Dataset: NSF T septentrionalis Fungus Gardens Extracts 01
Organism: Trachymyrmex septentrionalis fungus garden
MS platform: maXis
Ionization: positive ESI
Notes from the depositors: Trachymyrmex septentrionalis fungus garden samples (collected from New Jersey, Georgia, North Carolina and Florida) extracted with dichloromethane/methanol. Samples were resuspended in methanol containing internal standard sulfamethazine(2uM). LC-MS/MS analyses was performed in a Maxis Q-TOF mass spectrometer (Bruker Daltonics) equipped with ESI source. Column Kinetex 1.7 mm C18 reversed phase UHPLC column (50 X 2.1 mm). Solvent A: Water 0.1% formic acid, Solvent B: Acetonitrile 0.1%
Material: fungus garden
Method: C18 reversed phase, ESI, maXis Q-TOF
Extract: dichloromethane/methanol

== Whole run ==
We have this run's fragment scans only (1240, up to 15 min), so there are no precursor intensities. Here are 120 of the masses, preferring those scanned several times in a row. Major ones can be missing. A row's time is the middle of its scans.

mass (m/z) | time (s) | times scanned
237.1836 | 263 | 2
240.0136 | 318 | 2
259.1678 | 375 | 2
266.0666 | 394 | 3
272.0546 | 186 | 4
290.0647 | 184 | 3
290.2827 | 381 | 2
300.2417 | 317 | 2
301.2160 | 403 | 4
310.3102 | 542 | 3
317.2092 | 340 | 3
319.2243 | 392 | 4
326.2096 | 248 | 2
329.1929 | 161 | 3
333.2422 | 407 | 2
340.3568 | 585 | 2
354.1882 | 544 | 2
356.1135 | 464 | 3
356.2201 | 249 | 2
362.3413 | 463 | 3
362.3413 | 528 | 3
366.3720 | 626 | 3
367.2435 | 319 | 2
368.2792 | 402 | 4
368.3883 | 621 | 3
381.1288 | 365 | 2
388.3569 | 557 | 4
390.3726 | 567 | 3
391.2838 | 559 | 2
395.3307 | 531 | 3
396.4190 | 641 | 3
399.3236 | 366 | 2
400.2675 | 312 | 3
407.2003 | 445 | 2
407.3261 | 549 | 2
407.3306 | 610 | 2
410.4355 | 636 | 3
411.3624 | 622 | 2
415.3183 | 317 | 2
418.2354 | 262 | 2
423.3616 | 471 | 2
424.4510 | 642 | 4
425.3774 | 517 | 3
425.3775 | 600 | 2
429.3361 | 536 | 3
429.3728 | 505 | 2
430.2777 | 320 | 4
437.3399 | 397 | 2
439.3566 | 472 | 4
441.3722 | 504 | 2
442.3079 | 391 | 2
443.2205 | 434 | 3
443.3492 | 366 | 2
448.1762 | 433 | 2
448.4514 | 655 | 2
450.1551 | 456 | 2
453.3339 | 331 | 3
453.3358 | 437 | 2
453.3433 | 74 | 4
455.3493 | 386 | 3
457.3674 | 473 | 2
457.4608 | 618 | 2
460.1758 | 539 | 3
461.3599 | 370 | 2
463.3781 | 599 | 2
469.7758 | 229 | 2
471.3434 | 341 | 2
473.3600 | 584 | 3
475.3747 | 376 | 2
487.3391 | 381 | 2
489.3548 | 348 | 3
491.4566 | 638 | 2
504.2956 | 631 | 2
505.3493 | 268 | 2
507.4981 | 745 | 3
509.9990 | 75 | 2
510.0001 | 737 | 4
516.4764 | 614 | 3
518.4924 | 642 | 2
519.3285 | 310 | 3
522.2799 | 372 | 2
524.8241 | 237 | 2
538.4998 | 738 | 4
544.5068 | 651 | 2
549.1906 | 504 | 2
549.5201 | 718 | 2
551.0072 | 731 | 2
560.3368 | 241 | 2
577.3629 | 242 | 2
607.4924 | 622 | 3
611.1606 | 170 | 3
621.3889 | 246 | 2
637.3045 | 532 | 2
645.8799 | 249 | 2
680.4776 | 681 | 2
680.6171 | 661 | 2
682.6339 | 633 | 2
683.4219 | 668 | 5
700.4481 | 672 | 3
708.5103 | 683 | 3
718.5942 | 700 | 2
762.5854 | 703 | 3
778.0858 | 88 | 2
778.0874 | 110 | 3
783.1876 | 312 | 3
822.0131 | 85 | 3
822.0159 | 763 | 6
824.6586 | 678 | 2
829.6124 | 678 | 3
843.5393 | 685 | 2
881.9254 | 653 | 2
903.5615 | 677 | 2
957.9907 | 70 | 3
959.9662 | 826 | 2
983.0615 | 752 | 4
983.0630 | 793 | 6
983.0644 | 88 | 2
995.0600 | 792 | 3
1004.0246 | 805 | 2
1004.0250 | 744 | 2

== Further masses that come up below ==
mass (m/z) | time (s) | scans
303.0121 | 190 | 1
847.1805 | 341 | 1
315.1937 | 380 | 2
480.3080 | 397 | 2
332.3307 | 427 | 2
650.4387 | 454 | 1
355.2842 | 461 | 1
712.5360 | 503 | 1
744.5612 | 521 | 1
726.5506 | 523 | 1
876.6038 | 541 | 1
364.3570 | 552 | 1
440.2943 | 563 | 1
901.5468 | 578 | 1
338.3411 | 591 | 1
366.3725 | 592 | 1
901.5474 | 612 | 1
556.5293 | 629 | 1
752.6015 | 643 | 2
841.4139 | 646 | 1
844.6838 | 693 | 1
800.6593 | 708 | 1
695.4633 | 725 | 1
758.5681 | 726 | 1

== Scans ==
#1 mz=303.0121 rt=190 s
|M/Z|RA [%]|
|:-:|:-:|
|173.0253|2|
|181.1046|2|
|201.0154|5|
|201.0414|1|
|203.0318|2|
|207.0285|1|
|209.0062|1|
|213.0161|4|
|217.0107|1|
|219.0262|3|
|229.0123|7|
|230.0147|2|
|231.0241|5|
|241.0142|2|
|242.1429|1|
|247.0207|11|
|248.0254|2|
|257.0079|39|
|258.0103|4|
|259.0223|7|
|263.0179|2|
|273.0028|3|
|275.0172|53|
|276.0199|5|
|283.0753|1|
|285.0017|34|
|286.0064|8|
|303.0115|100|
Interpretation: Tentatively Ellagic acid, O=c1oc2c(O)c(O)cc3c(=O)oc4c(O)c(O)cc1c4c23 (C14H6O8, [M+H]+). Likely class: Tannins. A better scan would help confirm this.
Fragment ions: 259.0223 C13H7O6+ loss of CO2; 275.0172 C13H7O7+ loss of CO; 303.0115 C14H7O8+ precursor
Ranked candidates for C14H6O8 [M+H]+: Ellagic acid, O=c1oc2c(O)c(O)cc3c(=O)oc4c(O)c(O)cc1c4c23, p=0.51; O=c1oc2c(O)c(O)c(O)c3c(=O)oc4cc(O)cc1c4c23, p=0.04; other, p=0.45

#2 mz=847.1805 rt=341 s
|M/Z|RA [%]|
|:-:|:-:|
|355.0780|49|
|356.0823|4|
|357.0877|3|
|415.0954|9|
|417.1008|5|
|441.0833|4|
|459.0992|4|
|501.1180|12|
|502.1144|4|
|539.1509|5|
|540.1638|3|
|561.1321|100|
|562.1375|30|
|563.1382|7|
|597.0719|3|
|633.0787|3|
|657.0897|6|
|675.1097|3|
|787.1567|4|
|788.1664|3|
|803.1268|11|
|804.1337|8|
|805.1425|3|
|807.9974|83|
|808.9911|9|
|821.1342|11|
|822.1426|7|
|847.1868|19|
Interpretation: Tentatively CC(=O)OC1C(COC(=O)C=Cc2ccc(O)cc2)OC(Oc2c(-c3ccc(O)cc3)oc3cc(O)cc(O)c3c2=O)C(OC(=O)C=Cc2ccc(O)cc2)C1OC(C)=O or a related isomer (C43H36O17, [M+Na]+).
Fragment ions: 355.0780 C17H16NaO7+; 501.1180 C28H21O9+; 657.0897 C33H21O15+; 847.1868 C43H36NaO17+ precursor
Ranked candidates for C43H36O17 [M+Na]+: CC(=O)OC1C(COC(=O)C=Cc2ccc(O)cc2)OC(Oc2c(-c3ccc(O)cc3)oc3cc(O)cc(O)c3c2=O)C(OC(=O)C=Cc2ccc(O)cc2)C1OC(C)=O, p=0.37; CC(=O)OC1C(Oc2c(-c3ccc(O)cc3)oc3cc(O)cc(O)c3c2=O)OC(COC(=O)C=Cc2ccc(O)cc2)C(OC(=O)C=Cc2ccc(O)cc2)C1OC(C)=O, p=0.14; CC(=O)OCC1OC(Oc2c(-c3ccc(O)cc3)oc3cc(O)cc(O)c3c2=O)C(OC(=O)C=Cc2ccc(O)cc2)C(OC(C)=O)C1OC(=O)C=Cc1ccc(O)cc1, p=0.13; other, p=0.36

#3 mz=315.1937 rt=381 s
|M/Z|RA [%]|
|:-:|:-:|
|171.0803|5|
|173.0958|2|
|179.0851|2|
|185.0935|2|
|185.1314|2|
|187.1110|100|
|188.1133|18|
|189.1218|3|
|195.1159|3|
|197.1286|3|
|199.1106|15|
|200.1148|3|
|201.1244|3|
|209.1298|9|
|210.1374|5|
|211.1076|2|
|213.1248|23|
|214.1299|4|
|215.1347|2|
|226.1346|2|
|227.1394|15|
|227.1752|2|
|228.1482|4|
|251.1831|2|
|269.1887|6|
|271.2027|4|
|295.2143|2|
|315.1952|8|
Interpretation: Tentatively CC(C)c1ccc2c(c1)C(=O)CC1C(C)(C(=O)O)CCCC21C or a related isomer (C20H26O3, [M+H]+). A better scan would help confirm this.
Fragment ions: 171.0803 C12H11O+; 187.1110 C13H15O+; 199.1106 C14H15O+; 269.1887 C19H25O+ loss of CH2O2; 315.1952 C20H27O3+ precursor
Ranked candidates for C20H26O3 [M+H]+: CC(C)c1ccc2c(c1)C(=O)CC1C(C)(C(=O)O)CCCC21C, p=0.38; CC(C)c1ccc2c(c1)C(=O)C(O)C1C(C)(C=O)CCCC21C, p=0.03; other, p=0.59

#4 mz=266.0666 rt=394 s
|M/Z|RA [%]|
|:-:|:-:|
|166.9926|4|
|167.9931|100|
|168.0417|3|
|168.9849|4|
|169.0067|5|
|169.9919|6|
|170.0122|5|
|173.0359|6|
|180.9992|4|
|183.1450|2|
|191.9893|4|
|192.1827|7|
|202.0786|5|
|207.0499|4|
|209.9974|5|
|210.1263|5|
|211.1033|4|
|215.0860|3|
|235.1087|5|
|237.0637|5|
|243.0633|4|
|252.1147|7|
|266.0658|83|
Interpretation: Tentatively 2-(1,3-benzothiazol-2-ylsulfanyl)cyclohexan-1-ol, OC1CCCCC1Sc1nc2ccccc2s1 (C13H15NOS2, [M+H]+). Likely class: Benzothiazoles. A better scan would help confirm this.
Fragment ions: 167.9931 C7H6NS2+ loss of C6H10O; 266.0658 C13H16NOS2+ precursor
Ranked candidates for C13H15NOS2 [M+H]+: 2-(1,3-benzothiazol-2-ylsulfanyl)cyclohexan-1-ol, OC1CCCCC1Sc1nc2ccccc2s1, p=0.62; other, p=0.38

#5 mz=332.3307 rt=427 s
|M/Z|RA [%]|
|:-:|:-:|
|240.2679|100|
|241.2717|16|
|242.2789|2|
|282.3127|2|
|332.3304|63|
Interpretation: Benzyl-dimethyl-tetradecylammonium, CCCCCCCCCCCCCC[N+](C)(C)Cc1ccccc1 or a close isomer (C23H42N, [M]+). Likely class: Benzene and substituted derivatives.
Fragment ions: 240.2679 C16H34N+ loss of C7H8; 332.3304 C23H42N+ precursor

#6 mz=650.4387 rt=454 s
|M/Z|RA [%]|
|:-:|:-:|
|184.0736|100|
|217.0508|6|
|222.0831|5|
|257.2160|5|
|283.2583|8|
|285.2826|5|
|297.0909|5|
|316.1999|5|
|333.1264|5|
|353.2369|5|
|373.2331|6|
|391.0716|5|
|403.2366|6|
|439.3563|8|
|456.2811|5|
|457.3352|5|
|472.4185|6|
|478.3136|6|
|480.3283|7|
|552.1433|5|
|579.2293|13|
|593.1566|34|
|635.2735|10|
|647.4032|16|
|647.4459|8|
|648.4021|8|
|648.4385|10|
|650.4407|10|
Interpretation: Likely the lipid PC 25:1;O (C33H64NO9P, [M+H]+).
Fragment ions: 184.0736 C5H15NO4P+; 373.2331 C16H38O7P+

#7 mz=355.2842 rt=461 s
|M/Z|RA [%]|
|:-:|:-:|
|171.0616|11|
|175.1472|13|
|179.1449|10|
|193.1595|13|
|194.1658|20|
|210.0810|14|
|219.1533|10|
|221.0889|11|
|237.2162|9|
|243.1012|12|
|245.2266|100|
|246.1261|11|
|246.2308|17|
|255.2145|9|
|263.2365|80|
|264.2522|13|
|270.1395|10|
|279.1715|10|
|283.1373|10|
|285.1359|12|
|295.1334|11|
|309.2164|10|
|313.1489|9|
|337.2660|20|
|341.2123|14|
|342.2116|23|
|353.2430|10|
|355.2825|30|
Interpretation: Tentatively the lipid MG 18:2 (C21H38O4, [M+H]+).
Fragment ions: 175.1472 C13H19+; 193.1595 C13H21O+; 245.2266 C18H29+; 263.2365 C18H31O+ loss of C3H8O3; 355.2825 C21H39O4+ precursor

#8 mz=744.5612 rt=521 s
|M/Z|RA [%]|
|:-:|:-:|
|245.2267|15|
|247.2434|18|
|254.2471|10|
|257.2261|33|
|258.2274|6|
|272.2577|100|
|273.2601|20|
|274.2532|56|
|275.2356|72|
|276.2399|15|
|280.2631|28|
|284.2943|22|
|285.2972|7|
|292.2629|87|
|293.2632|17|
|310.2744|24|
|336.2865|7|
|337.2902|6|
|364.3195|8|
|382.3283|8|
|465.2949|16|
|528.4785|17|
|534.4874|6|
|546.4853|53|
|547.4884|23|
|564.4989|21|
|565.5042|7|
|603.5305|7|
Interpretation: Likely the lipid HexCer 35:2;O4 (C41H77NO10, [M+H]+).
Fragment ions: 245.2267 C18H29+; 254.2471 C16H32NO+; 257.2261 C19H29+; 272.2577 C16H34NO2+; 274.2532 C19H32N+; 275.2356 C19H31O+; 280.2631 C18H34NO+; 284.2943 C18H38NO+; 292.2629 C19H34NO+; 310.2744 C19H36NO2+; 337.2902 C25H37+; 364.3195 C23H42NO2+; 534.4874 C34H64NO3+; 564.4989 C35H66NO4+

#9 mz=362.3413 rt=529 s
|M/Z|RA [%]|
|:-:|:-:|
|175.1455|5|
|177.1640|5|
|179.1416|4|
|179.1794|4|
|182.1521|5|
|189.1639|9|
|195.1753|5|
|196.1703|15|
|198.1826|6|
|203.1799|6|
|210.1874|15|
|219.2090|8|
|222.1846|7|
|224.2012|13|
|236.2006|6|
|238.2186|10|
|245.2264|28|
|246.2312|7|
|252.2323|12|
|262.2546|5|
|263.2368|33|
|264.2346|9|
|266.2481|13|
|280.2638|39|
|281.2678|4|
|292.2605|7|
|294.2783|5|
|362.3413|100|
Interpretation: Tentatively the lipid FA 18:2 amide of cyclohexylamine (C24H43NO, [M+H]+).
Fragment ions: 177.1640 C13H21+; 179.1794 C13H23+; 189.1639 C14H21+; 196.1703 C12H22NO+; 203.1799 C15H23+; 222.1846 C14H24NO+; 224.2012 C14H26NO+; 236.2006 C15H26NO+; 245.2264 C18H29+; 252.2323 C16H30NO+; 263.2368 C18H31O+ loss of C6H13N; 266.2481 C17H32NO+ loss of C7H12; 280.2638 C18H34NO+ loss of C6H10; 294.2783 C19H36NO+ loss of C5H8; 362.3413 C24H44NO+ precursor

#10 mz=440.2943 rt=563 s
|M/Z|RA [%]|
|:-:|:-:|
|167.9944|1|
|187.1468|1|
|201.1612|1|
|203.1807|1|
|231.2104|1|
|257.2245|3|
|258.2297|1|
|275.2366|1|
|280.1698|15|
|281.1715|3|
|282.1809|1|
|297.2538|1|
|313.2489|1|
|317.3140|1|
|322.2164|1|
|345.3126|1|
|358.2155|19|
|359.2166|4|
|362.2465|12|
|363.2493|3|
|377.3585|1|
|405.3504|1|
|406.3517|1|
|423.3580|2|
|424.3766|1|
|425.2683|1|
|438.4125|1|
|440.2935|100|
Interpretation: Tentatively CC(C)(c1ccccc1)c1cc(C=NC2CCCCC2)c(O)c(C(C)(C)c2ccccc2)c1 (C31H37NO, [M+H]+). Likely class: Benzene and substituted derivatives.
Fragment ions: 231.2104 C17H27+; 275.2366 C19H31O+; 280.1698 C19H22NO+; 358.2155 C25H28NO+ loss of C6H10; 362.2465 C25H32NO+ loss of C6H6; 440.2935 C31H38NO+ precursor
Ranked candidates for C31H37NO [M+H]+: CC(C)(c1ccccc1)c1cc(C=NC2CCCCC2)c(O)c(C(C)(C)c2ccccc2)c1, p=0.53; other, p=0.47

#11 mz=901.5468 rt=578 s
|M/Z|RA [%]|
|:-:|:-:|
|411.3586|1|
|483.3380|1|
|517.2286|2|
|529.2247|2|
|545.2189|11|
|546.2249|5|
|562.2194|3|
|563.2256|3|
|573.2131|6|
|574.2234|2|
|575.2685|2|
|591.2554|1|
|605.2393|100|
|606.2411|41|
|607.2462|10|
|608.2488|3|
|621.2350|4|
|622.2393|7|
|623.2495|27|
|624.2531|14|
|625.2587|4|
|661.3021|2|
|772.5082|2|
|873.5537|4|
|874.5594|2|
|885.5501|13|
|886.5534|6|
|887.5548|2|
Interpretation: Tentatively C=Cc1c(C)c2cc3nc(c4c5[nH]c(cc6nc(cc1[nH]2)C(C=O)=C6CC)c(C)c5C(=O)C4(O)C(=O)OC)C(CCC(=O)OCC=C(C)CCCC(C)CCCC(C)CCCC(C)C)C3C or a related isomer (C55H72N4O7, [M+H]+). Likely class: Tetrapyrroles and derivatives.
Fragment ions: 545.2189 C33H29N4O4+; 573.2131 C34H29N4O5+; 605.2393 C35H33N4O6+; 621.2350 C35H33N4O7+; 623.2495 C35H35N4O7+; 873.5537 C54H73N4O6+ loss of CO

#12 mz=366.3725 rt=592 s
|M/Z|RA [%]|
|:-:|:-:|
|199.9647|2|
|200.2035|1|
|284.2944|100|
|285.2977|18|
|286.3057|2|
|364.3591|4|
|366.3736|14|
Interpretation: Tentatively N-cyclohexyloctadecanamide, CCCCCCCCCCCCCCCCCC(=O)NC1CCCCC1 or a related isomer (C24H47NO, [M+H]+).
Fragment ions: 284.2944 C18H38NO+ loss of C6H10; 366.3736 C24H48NO+ precursor

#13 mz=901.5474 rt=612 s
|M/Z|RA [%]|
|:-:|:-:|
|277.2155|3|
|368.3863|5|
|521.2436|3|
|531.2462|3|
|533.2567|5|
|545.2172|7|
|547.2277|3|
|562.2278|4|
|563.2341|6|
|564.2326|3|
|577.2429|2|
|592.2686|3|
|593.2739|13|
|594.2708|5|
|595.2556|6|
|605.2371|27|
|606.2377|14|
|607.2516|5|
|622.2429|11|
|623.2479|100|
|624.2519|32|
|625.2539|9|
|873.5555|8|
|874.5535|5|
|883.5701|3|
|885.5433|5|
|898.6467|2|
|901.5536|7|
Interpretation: Tentatively C=CC1=C(C)C2=NC1=CC1=NC(=C(CC)C1=CO)C=c1[nH]c3c(c1C)C(=O)C(O)(C(=O)OC)C=3C1=NC(=C2)C(C)C1CCC(=O)OCC=C(C)CCCC(C)CCCC(C)CCCC(C)C or a related isomer (C55H72N4O7, [M+H]+).
Fragment ions: 545.2172 C33H29N4O4+; 593.2739 C35H37N4O5+; 595.2556 C34H35N4O6+; 605.2371 C35H33N4O6+; 606.2377 C36H34N2O7+•; 607.2516 C35H35N4O6+; 622.2429 C35H34N4O7+•; 623.2479 C35H35N4O7+; 873.5555 C54H73N4O6+ loss of CO; 901.5536 C55H73N4O7+ precursor

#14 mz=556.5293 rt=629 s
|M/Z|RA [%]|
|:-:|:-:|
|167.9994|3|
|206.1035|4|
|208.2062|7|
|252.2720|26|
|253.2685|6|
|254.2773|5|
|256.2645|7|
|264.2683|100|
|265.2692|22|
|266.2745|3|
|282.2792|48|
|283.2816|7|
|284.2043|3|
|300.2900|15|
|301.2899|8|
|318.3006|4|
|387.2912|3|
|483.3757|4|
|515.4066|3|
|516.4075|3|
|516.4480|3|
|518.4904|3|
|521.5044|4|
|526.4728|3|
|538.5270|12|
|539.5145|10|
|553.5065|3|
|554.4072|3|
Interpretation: Tentatively the lipid Cer 34:0;O3 (C34H69NO4, [M+H]+).
Fragment ions: 208.2062 C14H26N+; 256.2645 C16H34NO+; 264.2683 C18H34N+; 282.2792 C18H36NO+; 300.2900 C18H38NO2+; 301.2899 C22H37+; 318.3006 C18H40NO3+

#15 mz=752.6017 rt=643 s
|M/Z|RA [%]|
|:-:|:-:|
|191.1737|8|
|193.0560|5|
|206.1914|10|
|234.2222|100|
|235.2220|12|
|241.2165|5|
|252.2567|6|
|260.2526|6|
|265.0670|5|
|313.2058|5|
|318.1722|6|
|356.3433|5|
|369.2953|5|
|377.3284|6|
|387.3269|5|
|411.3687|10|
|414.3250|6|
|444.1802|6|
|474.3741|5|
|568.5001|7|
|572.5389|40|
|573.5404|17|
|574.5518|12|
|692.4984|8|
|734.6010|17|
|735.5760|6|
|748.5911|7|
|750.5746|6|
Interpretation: Likely the lipid HexCer 38:3;O2 (C44H81NO8, [M+H]+).
Fragment ions: 234.2222 C16H28N+; 241.2165 C15H29O2+; 387.3269 C26H43O2+; 572.5389 C38H70NO2+; 735.5760 C44H79O8+ loss of NH3

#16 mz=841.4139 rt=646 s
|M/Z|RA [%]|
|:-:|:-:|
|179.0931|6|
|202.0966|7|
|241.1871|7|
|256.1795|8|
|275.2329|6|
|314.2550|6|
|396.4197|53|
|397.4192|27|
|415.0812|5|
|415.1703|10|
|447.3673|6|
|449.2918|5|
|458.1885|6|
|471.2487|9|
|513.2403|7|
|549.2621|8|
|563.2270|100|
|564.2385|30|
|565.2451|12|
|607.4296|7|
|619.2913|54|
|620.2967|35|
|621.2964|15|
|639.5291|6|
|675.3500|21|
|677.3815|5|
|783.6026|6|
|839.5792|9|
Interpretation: Tentatively CC(C)(C)c1cc(CCC(=O)OCC(COC(=O)CCc2ccc(O)cc2)(COC(=O)CCc2ccc(O)cc2)COC(=O)CCc2ccc(O)cc2)cc(C(C)(C)C)c1O (C49H60O12, [M+H]+). Likely class: Carboxylic acids and derivatives. A better scan would help confirm this.
Fragment ions: 415.0812 C24H15O7+; 415.1703 C30H23O2+; 513.2403 C36H33O3+; 549.2621 C36H37O5+; 563.2270 C32H35O9+; 565.2451 C32H37O9+; 607.4296 C46H55+; 619.2913 C36H43O9+; 620.2967 C36H44O9+•; 675.3500 C40H51O9+; 677.3815 C44H53O6+
Ranked candidates for C49H60O12 [M+H]+: CC(C)(C)c1cc(CCC(=O)OCC(COC(=O)CCc2ccc(O)cc2)(COC(=O)CCc2ccc(O)cc2)COC(=O)CCc2ccc(O)cc2)cc(C(C)(C)C)c1O, p=0.59; other, p=0.41

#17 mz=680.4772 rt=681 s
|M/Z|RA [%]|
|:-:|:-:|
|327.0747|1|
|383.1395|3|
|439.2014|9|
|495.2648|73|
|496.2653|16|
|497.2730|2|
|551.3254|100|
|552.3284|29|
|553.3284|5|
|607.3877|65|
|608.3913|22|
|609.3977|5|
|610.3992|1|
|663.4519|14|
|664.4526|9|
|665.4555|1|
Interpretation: Likely Tris(2,4-di-tert-butylphenyl)phosphate, CC(C)(C)c1ccc(OP(=O)(Oc2ccc(C(C)(C)C)cc2C(C)(C)C)Oc2ccc(C(C)(C)C)cc2C(C)(C)C)c(C(C)(C)C)c1 (C42H63O4P, [M+NH4]+).
Fragment ions: 439.2014 C26H32O4P+; 495.2648 C30H40O4P+; 551.3254 C34H48O4P+; 607.3877 C38H56O4P+ loss of C4H11N; 663.4519 C42H64O4P+ loss of NH3
Ranked candidates for C42H63O4P [M+NH4]+: Tris(2,4-di-tert-butylphenyl)phosphate, CC(C)(C)c1ccc(OP(=O)(Oc2ccc(C(C)(C)C)cc2C(C)(C)C)Oc2ccc(C(C)(C)C)cc2C(C)(C)C)c(C(C)(C)C)c1, p=0.80; other, p=0.20

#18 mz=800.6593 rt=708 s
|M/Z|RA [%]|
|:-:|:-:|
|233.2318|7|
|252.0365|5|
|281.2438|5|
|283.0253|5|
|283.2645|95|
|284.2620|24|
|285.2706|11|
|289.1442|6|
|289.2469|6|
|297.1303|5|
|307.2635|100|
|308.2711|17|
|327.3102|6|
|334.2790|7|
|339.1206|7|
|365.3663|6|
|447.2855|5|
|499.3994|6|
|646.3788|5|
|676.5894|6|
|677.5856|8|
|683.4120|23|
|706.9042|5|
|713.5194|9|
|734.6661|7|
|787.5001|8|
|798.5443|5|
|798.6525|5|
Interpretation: Tentatively the lipid HexCer 40:0;O4 (C46H91NO10, [M+H-H2O]+).

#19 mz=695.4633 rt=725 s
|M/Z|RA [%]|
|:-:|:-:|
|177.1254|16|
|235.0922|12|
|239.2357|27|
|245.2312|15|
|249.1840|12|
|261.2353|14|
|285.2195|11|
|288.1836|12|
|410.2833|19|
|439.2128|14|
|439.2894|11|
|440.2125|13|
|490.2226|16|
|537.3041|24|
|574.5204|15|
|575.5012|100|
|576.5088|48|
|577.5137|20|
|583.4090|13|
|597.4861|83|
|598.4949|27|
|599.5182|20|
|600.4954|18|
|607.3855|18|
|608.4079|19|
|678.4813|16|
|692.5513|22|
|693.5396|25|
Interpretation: Likely the lipid PA 34:2 (C37H69O8P, [M+Na]+). A better scan would help confirm this.
Fragment ions: 177.1254 C10H18NaO+; 239.2357 C16H31O+; 249.1840 C16H25O2+; 285.2195 C18H30NaO+; 575.5012 C35H68NaO4+; 597.4861 C37H66NaO4+ loss of H3PO4; 598.4949 C37H67NaO4+•

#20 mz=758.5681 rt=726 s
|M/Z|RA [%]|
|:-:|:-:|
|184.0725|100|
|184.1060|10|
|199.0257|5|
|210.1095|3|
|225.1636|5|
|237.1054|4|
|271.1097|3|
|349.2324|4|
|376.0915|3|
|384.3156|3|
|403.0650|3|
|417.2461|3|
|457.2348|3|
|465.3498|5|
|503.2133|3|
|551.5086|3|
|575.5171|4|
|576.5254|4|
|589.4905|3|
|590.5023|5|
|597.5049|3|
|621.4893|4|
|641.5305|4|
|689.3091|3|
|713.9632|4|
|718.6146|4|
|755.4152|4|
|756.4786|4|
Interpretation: Level 3: PC 34:2 | C42H80NO8P | [M+H]+.
Fragment ions: 184.0725 C5H15NO4P+; 225.1636 C17H21+; 465.3498 C28H50O3P+

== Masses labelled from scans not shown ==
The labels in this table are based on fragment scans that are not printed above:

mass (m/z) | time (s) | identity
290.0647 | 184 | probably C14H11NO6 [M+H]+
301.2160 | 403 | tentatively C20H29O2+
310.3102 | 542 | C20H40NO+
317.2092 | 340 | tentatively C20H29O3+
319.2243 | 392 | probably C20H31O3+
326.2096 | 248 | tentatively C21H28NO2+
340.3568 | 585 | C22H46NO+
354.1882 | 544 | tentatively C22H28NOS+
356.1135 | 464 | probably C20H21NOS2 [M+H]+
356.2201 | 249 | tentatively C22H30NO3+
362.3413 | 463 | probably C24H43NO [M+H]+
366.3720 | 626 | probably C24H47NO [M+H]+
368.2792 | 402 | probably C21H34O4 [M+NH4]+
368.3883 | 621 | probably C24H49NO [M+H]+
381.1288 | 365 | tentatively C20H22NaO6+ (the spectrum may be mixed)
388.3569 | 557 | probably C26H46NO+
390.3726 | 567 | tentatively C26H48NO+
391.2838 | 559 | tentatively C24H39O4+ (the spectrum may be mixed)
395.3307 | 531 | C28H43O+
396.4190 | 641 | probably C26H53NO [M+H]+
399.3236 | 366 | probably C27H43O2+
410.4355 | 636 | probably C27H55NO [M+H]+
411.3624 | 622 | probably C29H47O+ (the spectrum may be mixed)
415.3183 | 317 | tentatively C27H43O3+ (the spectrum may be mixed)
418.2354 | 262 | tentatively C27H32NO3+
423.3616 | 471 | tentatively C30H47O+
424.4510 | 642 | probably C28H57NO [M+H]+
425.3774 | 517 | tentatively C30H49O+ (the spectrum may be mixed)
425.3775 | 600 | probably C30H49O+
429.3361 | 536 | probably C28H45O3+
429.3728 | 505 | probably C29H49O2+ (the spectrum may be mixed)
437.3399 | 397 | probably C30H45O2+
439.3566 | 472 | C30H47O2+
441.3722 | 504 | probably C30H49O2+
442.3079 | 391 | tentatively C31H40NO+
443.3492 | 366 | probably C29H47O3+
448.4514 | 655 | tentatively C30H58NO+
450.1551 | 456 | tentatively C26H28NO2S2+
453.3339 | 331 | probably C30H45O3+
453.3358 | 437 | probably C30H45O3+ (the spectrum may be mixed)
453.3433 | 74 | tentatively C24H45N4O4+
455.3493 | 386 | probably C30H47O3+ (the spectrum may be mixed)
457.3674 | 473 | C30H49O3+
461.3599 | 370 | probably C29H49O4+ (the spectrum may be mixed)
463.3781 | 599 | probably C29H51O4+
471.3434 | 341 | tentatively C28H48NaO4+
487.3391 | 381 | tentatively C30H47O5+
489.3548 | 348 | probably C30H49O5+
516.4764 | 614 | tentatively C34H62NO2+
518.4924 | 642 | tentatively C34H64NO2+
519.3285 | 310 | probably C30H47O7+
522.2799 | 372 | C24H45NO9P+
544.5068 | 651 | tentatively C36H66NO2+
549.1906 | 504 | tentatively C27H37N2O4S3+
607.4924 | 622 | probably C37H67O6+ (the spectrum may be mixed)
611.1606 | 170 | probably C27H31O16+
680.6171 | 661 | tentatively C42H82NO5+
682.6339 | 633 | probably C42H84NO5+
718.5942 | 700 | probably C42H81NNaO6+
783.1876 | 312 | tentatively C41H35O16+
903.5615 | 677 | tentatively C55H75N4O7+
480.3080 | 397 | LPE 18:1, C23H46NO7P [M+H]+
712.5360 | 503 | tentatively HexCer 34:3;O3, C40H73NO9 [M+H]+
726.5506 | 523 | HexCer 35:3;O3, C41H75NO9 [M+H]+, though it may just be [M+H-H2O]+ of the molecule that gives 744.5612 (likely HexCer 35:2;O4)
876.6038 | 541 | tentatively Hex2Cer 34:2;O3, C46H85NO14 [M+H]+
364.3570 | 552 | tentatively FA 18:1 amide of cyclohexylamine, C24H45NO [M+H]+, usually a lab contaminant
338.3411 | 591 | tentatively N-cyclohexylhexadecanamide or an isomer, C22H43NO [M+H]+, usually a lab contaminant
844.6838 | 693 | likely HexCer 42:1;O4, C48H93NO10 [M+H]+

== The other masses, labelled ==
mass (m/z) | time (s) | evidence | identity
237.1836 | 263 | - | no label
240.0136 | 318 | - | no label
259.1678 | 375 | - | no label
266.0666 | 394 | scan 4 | tentatively 2-(1,3-benzothiazol-2-ylsulfanyl)cyclohexan-1-ol, C13H15NOS2 [M+H]+, usually a lab contaminant
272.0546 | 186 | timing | probably [M+H-H2O]+ of the molecule that gives 290.0647 (C14H11NO6)
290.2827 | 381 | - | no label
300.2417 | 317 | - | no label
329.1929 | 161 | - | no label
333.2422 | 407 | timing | probably [M+H-H2O]+ of the molecule that gives 368.2792 (C21H34O4)
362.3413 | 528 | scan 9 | tentatively FA 18:2 amide of cyclohexylamine, C24H43NO [M+H]+
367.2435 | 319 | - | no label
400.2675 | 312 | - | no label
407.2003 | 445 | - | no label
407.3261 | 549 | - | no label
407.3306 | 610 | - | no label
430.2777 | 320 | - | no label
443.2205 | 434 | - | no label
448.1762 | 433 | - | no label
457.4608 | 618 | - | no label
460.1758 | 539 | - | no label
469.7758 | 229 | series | probably a PEG-type polymer or detergent, one of a series with steps of C2H4O
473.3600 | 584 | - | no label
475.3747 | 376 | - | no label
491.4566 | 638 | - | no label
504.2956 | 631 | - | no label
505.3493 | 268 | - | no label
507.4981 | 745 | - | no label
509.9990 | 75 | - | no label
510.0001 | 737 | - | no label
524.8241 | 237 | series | probably a PEG-type polymer or detergent, one of a series with steps of C2H4O
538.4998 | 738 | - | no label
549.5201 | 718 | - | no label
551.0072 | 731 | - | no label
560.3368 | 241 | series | probably a PEG-type polymer or detergent, one of a series with steps of C2H4O
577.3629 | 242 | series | probably a PEG-type polymer or detergent, one of a series with steps of C2H4O
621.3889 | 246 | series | probably a PEG-type polymer or detergent, one of a series with steps of C2H4O
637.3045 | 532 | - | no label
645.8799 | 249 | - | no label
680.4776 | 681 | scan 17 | likely Tris(2,4-di-tert-butylphenyl)phosphate, C42H63O4P [M+NH4]+, usually a lab contaminant
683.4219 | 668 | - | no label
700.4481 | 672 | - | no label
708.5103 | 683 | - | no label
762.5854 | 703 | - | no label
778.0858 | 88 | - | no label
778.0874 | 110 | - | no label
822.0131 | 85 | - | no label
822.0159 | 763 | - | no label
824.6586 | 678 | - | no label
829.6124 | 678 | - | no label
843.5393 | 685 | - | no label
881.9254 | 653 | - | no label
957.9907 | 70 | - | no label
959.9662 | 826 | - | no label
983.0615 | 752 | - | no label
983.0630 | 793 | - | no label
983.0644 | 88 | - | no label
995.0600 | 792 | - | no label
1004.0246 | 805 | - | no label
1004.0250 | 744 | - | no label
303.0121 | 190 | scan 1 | tentatively Ellagic acid, C14H6O8 [M+H]+
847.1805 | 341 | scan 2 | tentatively CC(=O)OC1C(COC(=O)C=Cc2ccc(O)cc2)OC(Oc2c(-c3ccc(O)cc3)oc3cc(O)cc(O)c3c2=O)C(OC(=O)C=Cc2ccc(O)cc2)C1OC(C)=O or an isomer, C43H36O17 [M+Na]+
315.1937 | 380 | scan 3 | tentatively CC(C)c1ccc2c(c1)C(=O)CC1C(C)(C(=O)O)CCCC21C or an isomer, C20H26O3 [M+H]+
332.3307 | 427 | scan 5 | Benzyl-dimethyl-tetradecylammonium or an isomer, C23H42N [M]+, usually a lab contaminant
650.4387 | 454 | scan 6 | likely PC 25:1;O, C33H64NO9P [M+H]+
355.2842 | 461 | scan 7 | tentatively MG 18:2, C21H38O4 [M+H]+
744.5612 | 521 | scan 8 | likely HexCer 35:2;O4, C41H77NO10 [M+H]+
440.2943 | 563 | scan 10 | tentatively CC(C)(c1ccccc1)c1cc(C=NC2CCCCC2)c(O)c(C(C)(C)c2ccccc2)c1, C31H37NO [M+H]+, usually a lab contaminant
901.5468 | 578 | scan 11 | tentatively C=Cc1c(C)c2cc3nc(c4c5[nH]c(cc6nc(cc1[nH]2)C(C=O)=C6CC)c(C)c5C(=O)C4(O)C(=O)OC)C(CCC(=O)OCC=C(C)CCCC(C)CCCC(C)CCCC(C)C)C3C or an isomer, C55H72N4O7 [M+H]+
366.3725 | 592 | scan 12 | tentatively N-cyclohexyloctadecanamide or an isomer, C24H47NO [M+H]+, usually a lab contaminant
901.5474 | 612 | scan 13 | tentatively C=CC1=C(C)C2=NC1=CC1=NC(=C(CC)C1=CO)C=c1[nH]c3c(c1C)C(=O)C(O)(C(=O)OC)C=3C1=NC(=C2)C(C)C1CCC(=O)OCC=C(C)CCCC(C)CCCC(C)CCCC(C)C or an isomer, C55H72N4O7 [M+H]+
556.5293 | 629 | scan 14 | tentatively Cer 34:0;O3, C34H69NO4 [M+H]+
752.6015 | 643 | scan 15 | likely HexCer 38:3;O2, C44H81NO8 [M+H]+
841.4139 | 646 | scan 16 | tentatively CC(C)(C)c1cc(CCC(=O)OCC(COC(=O)CCc2ccc(O)cc2)(COC(=O)CCc2ccc(O)cc2)COC(=O)CCc2ccc(O)cc2)cc(C(C)(C)C)c1O, C49H60O12 [M+H]+, usually a lab contaminant
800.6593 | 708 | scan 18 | tentatively HexCer 40:0;O4, C46H91NO10 [M+H-H2O]+
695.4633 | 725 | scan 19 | likely PA 34:2, C37H69O8P [M+Na]+
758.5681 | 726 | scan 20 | PC 34:2, C42H80NO8P [M+H]+

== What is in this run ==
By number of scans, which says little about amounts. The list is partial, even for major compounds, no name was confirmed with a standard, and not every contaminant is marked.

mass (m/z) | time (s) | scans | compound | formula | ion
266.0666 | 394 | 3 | tentatively 2-(1,3-benzothiazol-2-ylsulfanyl)cyclohexan-1-ol, usually a lab contaminant | C13H15NOS2 | [M+H]+
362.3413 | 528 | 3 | tentatively FA 18:2 amide of cyclohexylamine | C24H43NO | [M+H]+
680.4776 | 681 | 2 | likely Tris(2,4-di-tert-butylphenyl)phosphate, usually a lab contaminant | C42H63O4P | [M+NH4]+
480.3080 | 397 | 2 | LPE 18:1 | C23H46NO7P | [M+H]+
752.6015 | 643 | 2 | likely HexCer 38:3;O2 | C44H81NO8 | [M+H]+
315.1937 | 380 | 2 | tentatively CC(C)c1ccc2c(c1)C(=O)CC1C(C)(C(=O)O)CCCC21C or an isomer | C20H26O3 | [M+H]+
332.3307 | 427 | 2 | Benzyl-dimethyl-tetradecylammonium or an isomer, usually a lab contaminant | C23H42N | [M]+
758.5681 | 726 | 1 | PC 34:2 | C42H80NO8P | [M+H]+
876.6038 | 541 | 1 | tentatively Hex2Cer 34:2;O3 | C46H85NO14 | [M+H]+
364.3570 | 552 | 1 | tentatively FA 18:1 amide of cyclohexylamine, usually a lab contaminant | C24H45NO | [M+H]+
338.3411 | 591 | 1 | tentatively N-cyclohexylhexadecanamide or an isomer, usually a lab contaminant | C22H43NO | [M+H]+
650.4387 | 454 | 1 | likely PC 25:1;O | C33H64NO9P | [M+H]+
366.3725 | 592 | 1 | tentatively N-cyclohexyloctadecanamide or an isomer, usually a lab contaminant | C24H47NO | [M+H]+
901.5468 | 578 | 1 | tentatively C=Cc1c(C)c2cc3nc(c4c5[nH]c(cc6nc(cc1[nH]2)C(C=O)=C6CC)c(C)c5C(=O)C4(O)C(=O)OC)C(CCC(=O)OCC=C(C)CCCC(C)CCCC(C)CCCC(C)C)C3C or an isomer | C55H72N4O7 | [M+H]+
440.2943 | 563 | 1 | tentatively CC(C)(c1ccccc1)c1cc(C=NC2CCCCC2)c(O)c(C(C)(C)c2ccccc2)c1, usually a lab contaminant | C31H37NO | [M+H]+
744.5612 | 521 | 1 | likely HexCer 35:2;O4 | C41H77NO10 | [M+H]+
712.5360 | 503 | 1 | tentatively HexCer 34:3;O3 | C40H73NO9 | [M+H]+
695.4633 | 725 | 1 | likely PA 34:2 | C37H69O8P | [M+Na]+
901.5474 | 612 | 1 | tentatively C=CC1=C(C)C2=NC1=CC1=NC(=C(CC)C1=CO)C=c1[nH]c3c(c1C)C(=O)C(O)(C(=O)OC)C=3C1=NC(=C2)C(C)C1CCC(=O)OCC=C(C)CCCC(C)CCCC(C)CCCC(C)C or an isomer | C55H72N4O7 | [M+H]+
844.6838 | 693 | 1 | likely HexCer 42:1;O4 | C48H93NO10 | [M+H]+
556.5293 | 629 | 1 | tentatively Cer 34:0;O3 | C34H69NO4 | [M+H]+
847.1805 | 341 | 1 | tentatively CC(=O)OC1C(COC(=O)C=Cc2ccc(O)cc2)OC(Oc2c(-c3ccc(O)cc3)oc3cc(O)cc(O)c3c2=O)C(OC(=O)C=Cc2ccc(O)cc2)C1OC(C)=O or an isomer | C43H36O17 | [M+Na]+
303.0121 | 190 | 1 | tentatively Ellagic acid | C14H6O8 | [M+H]+
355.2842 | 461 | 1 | tentatively MG 18:2 | C21H38O4 | [M+H]+
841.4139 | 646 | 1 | tentatively CC(C)(C)c1cc(CCC(=O)OCC(COC(=O)CCc2ccc(O)cc2)(COC(=O)CCc2ccc(O)cc2)COC(=O)CCc2ccc(O)cc2)cc(C(C)(C)C)c1O, usually a lab contaminant | C49H60O12 | [M+H]+
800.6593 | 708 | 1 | tentatively HexCer 40:0;O4 | C46H91NO10 | [M+H-H2O]+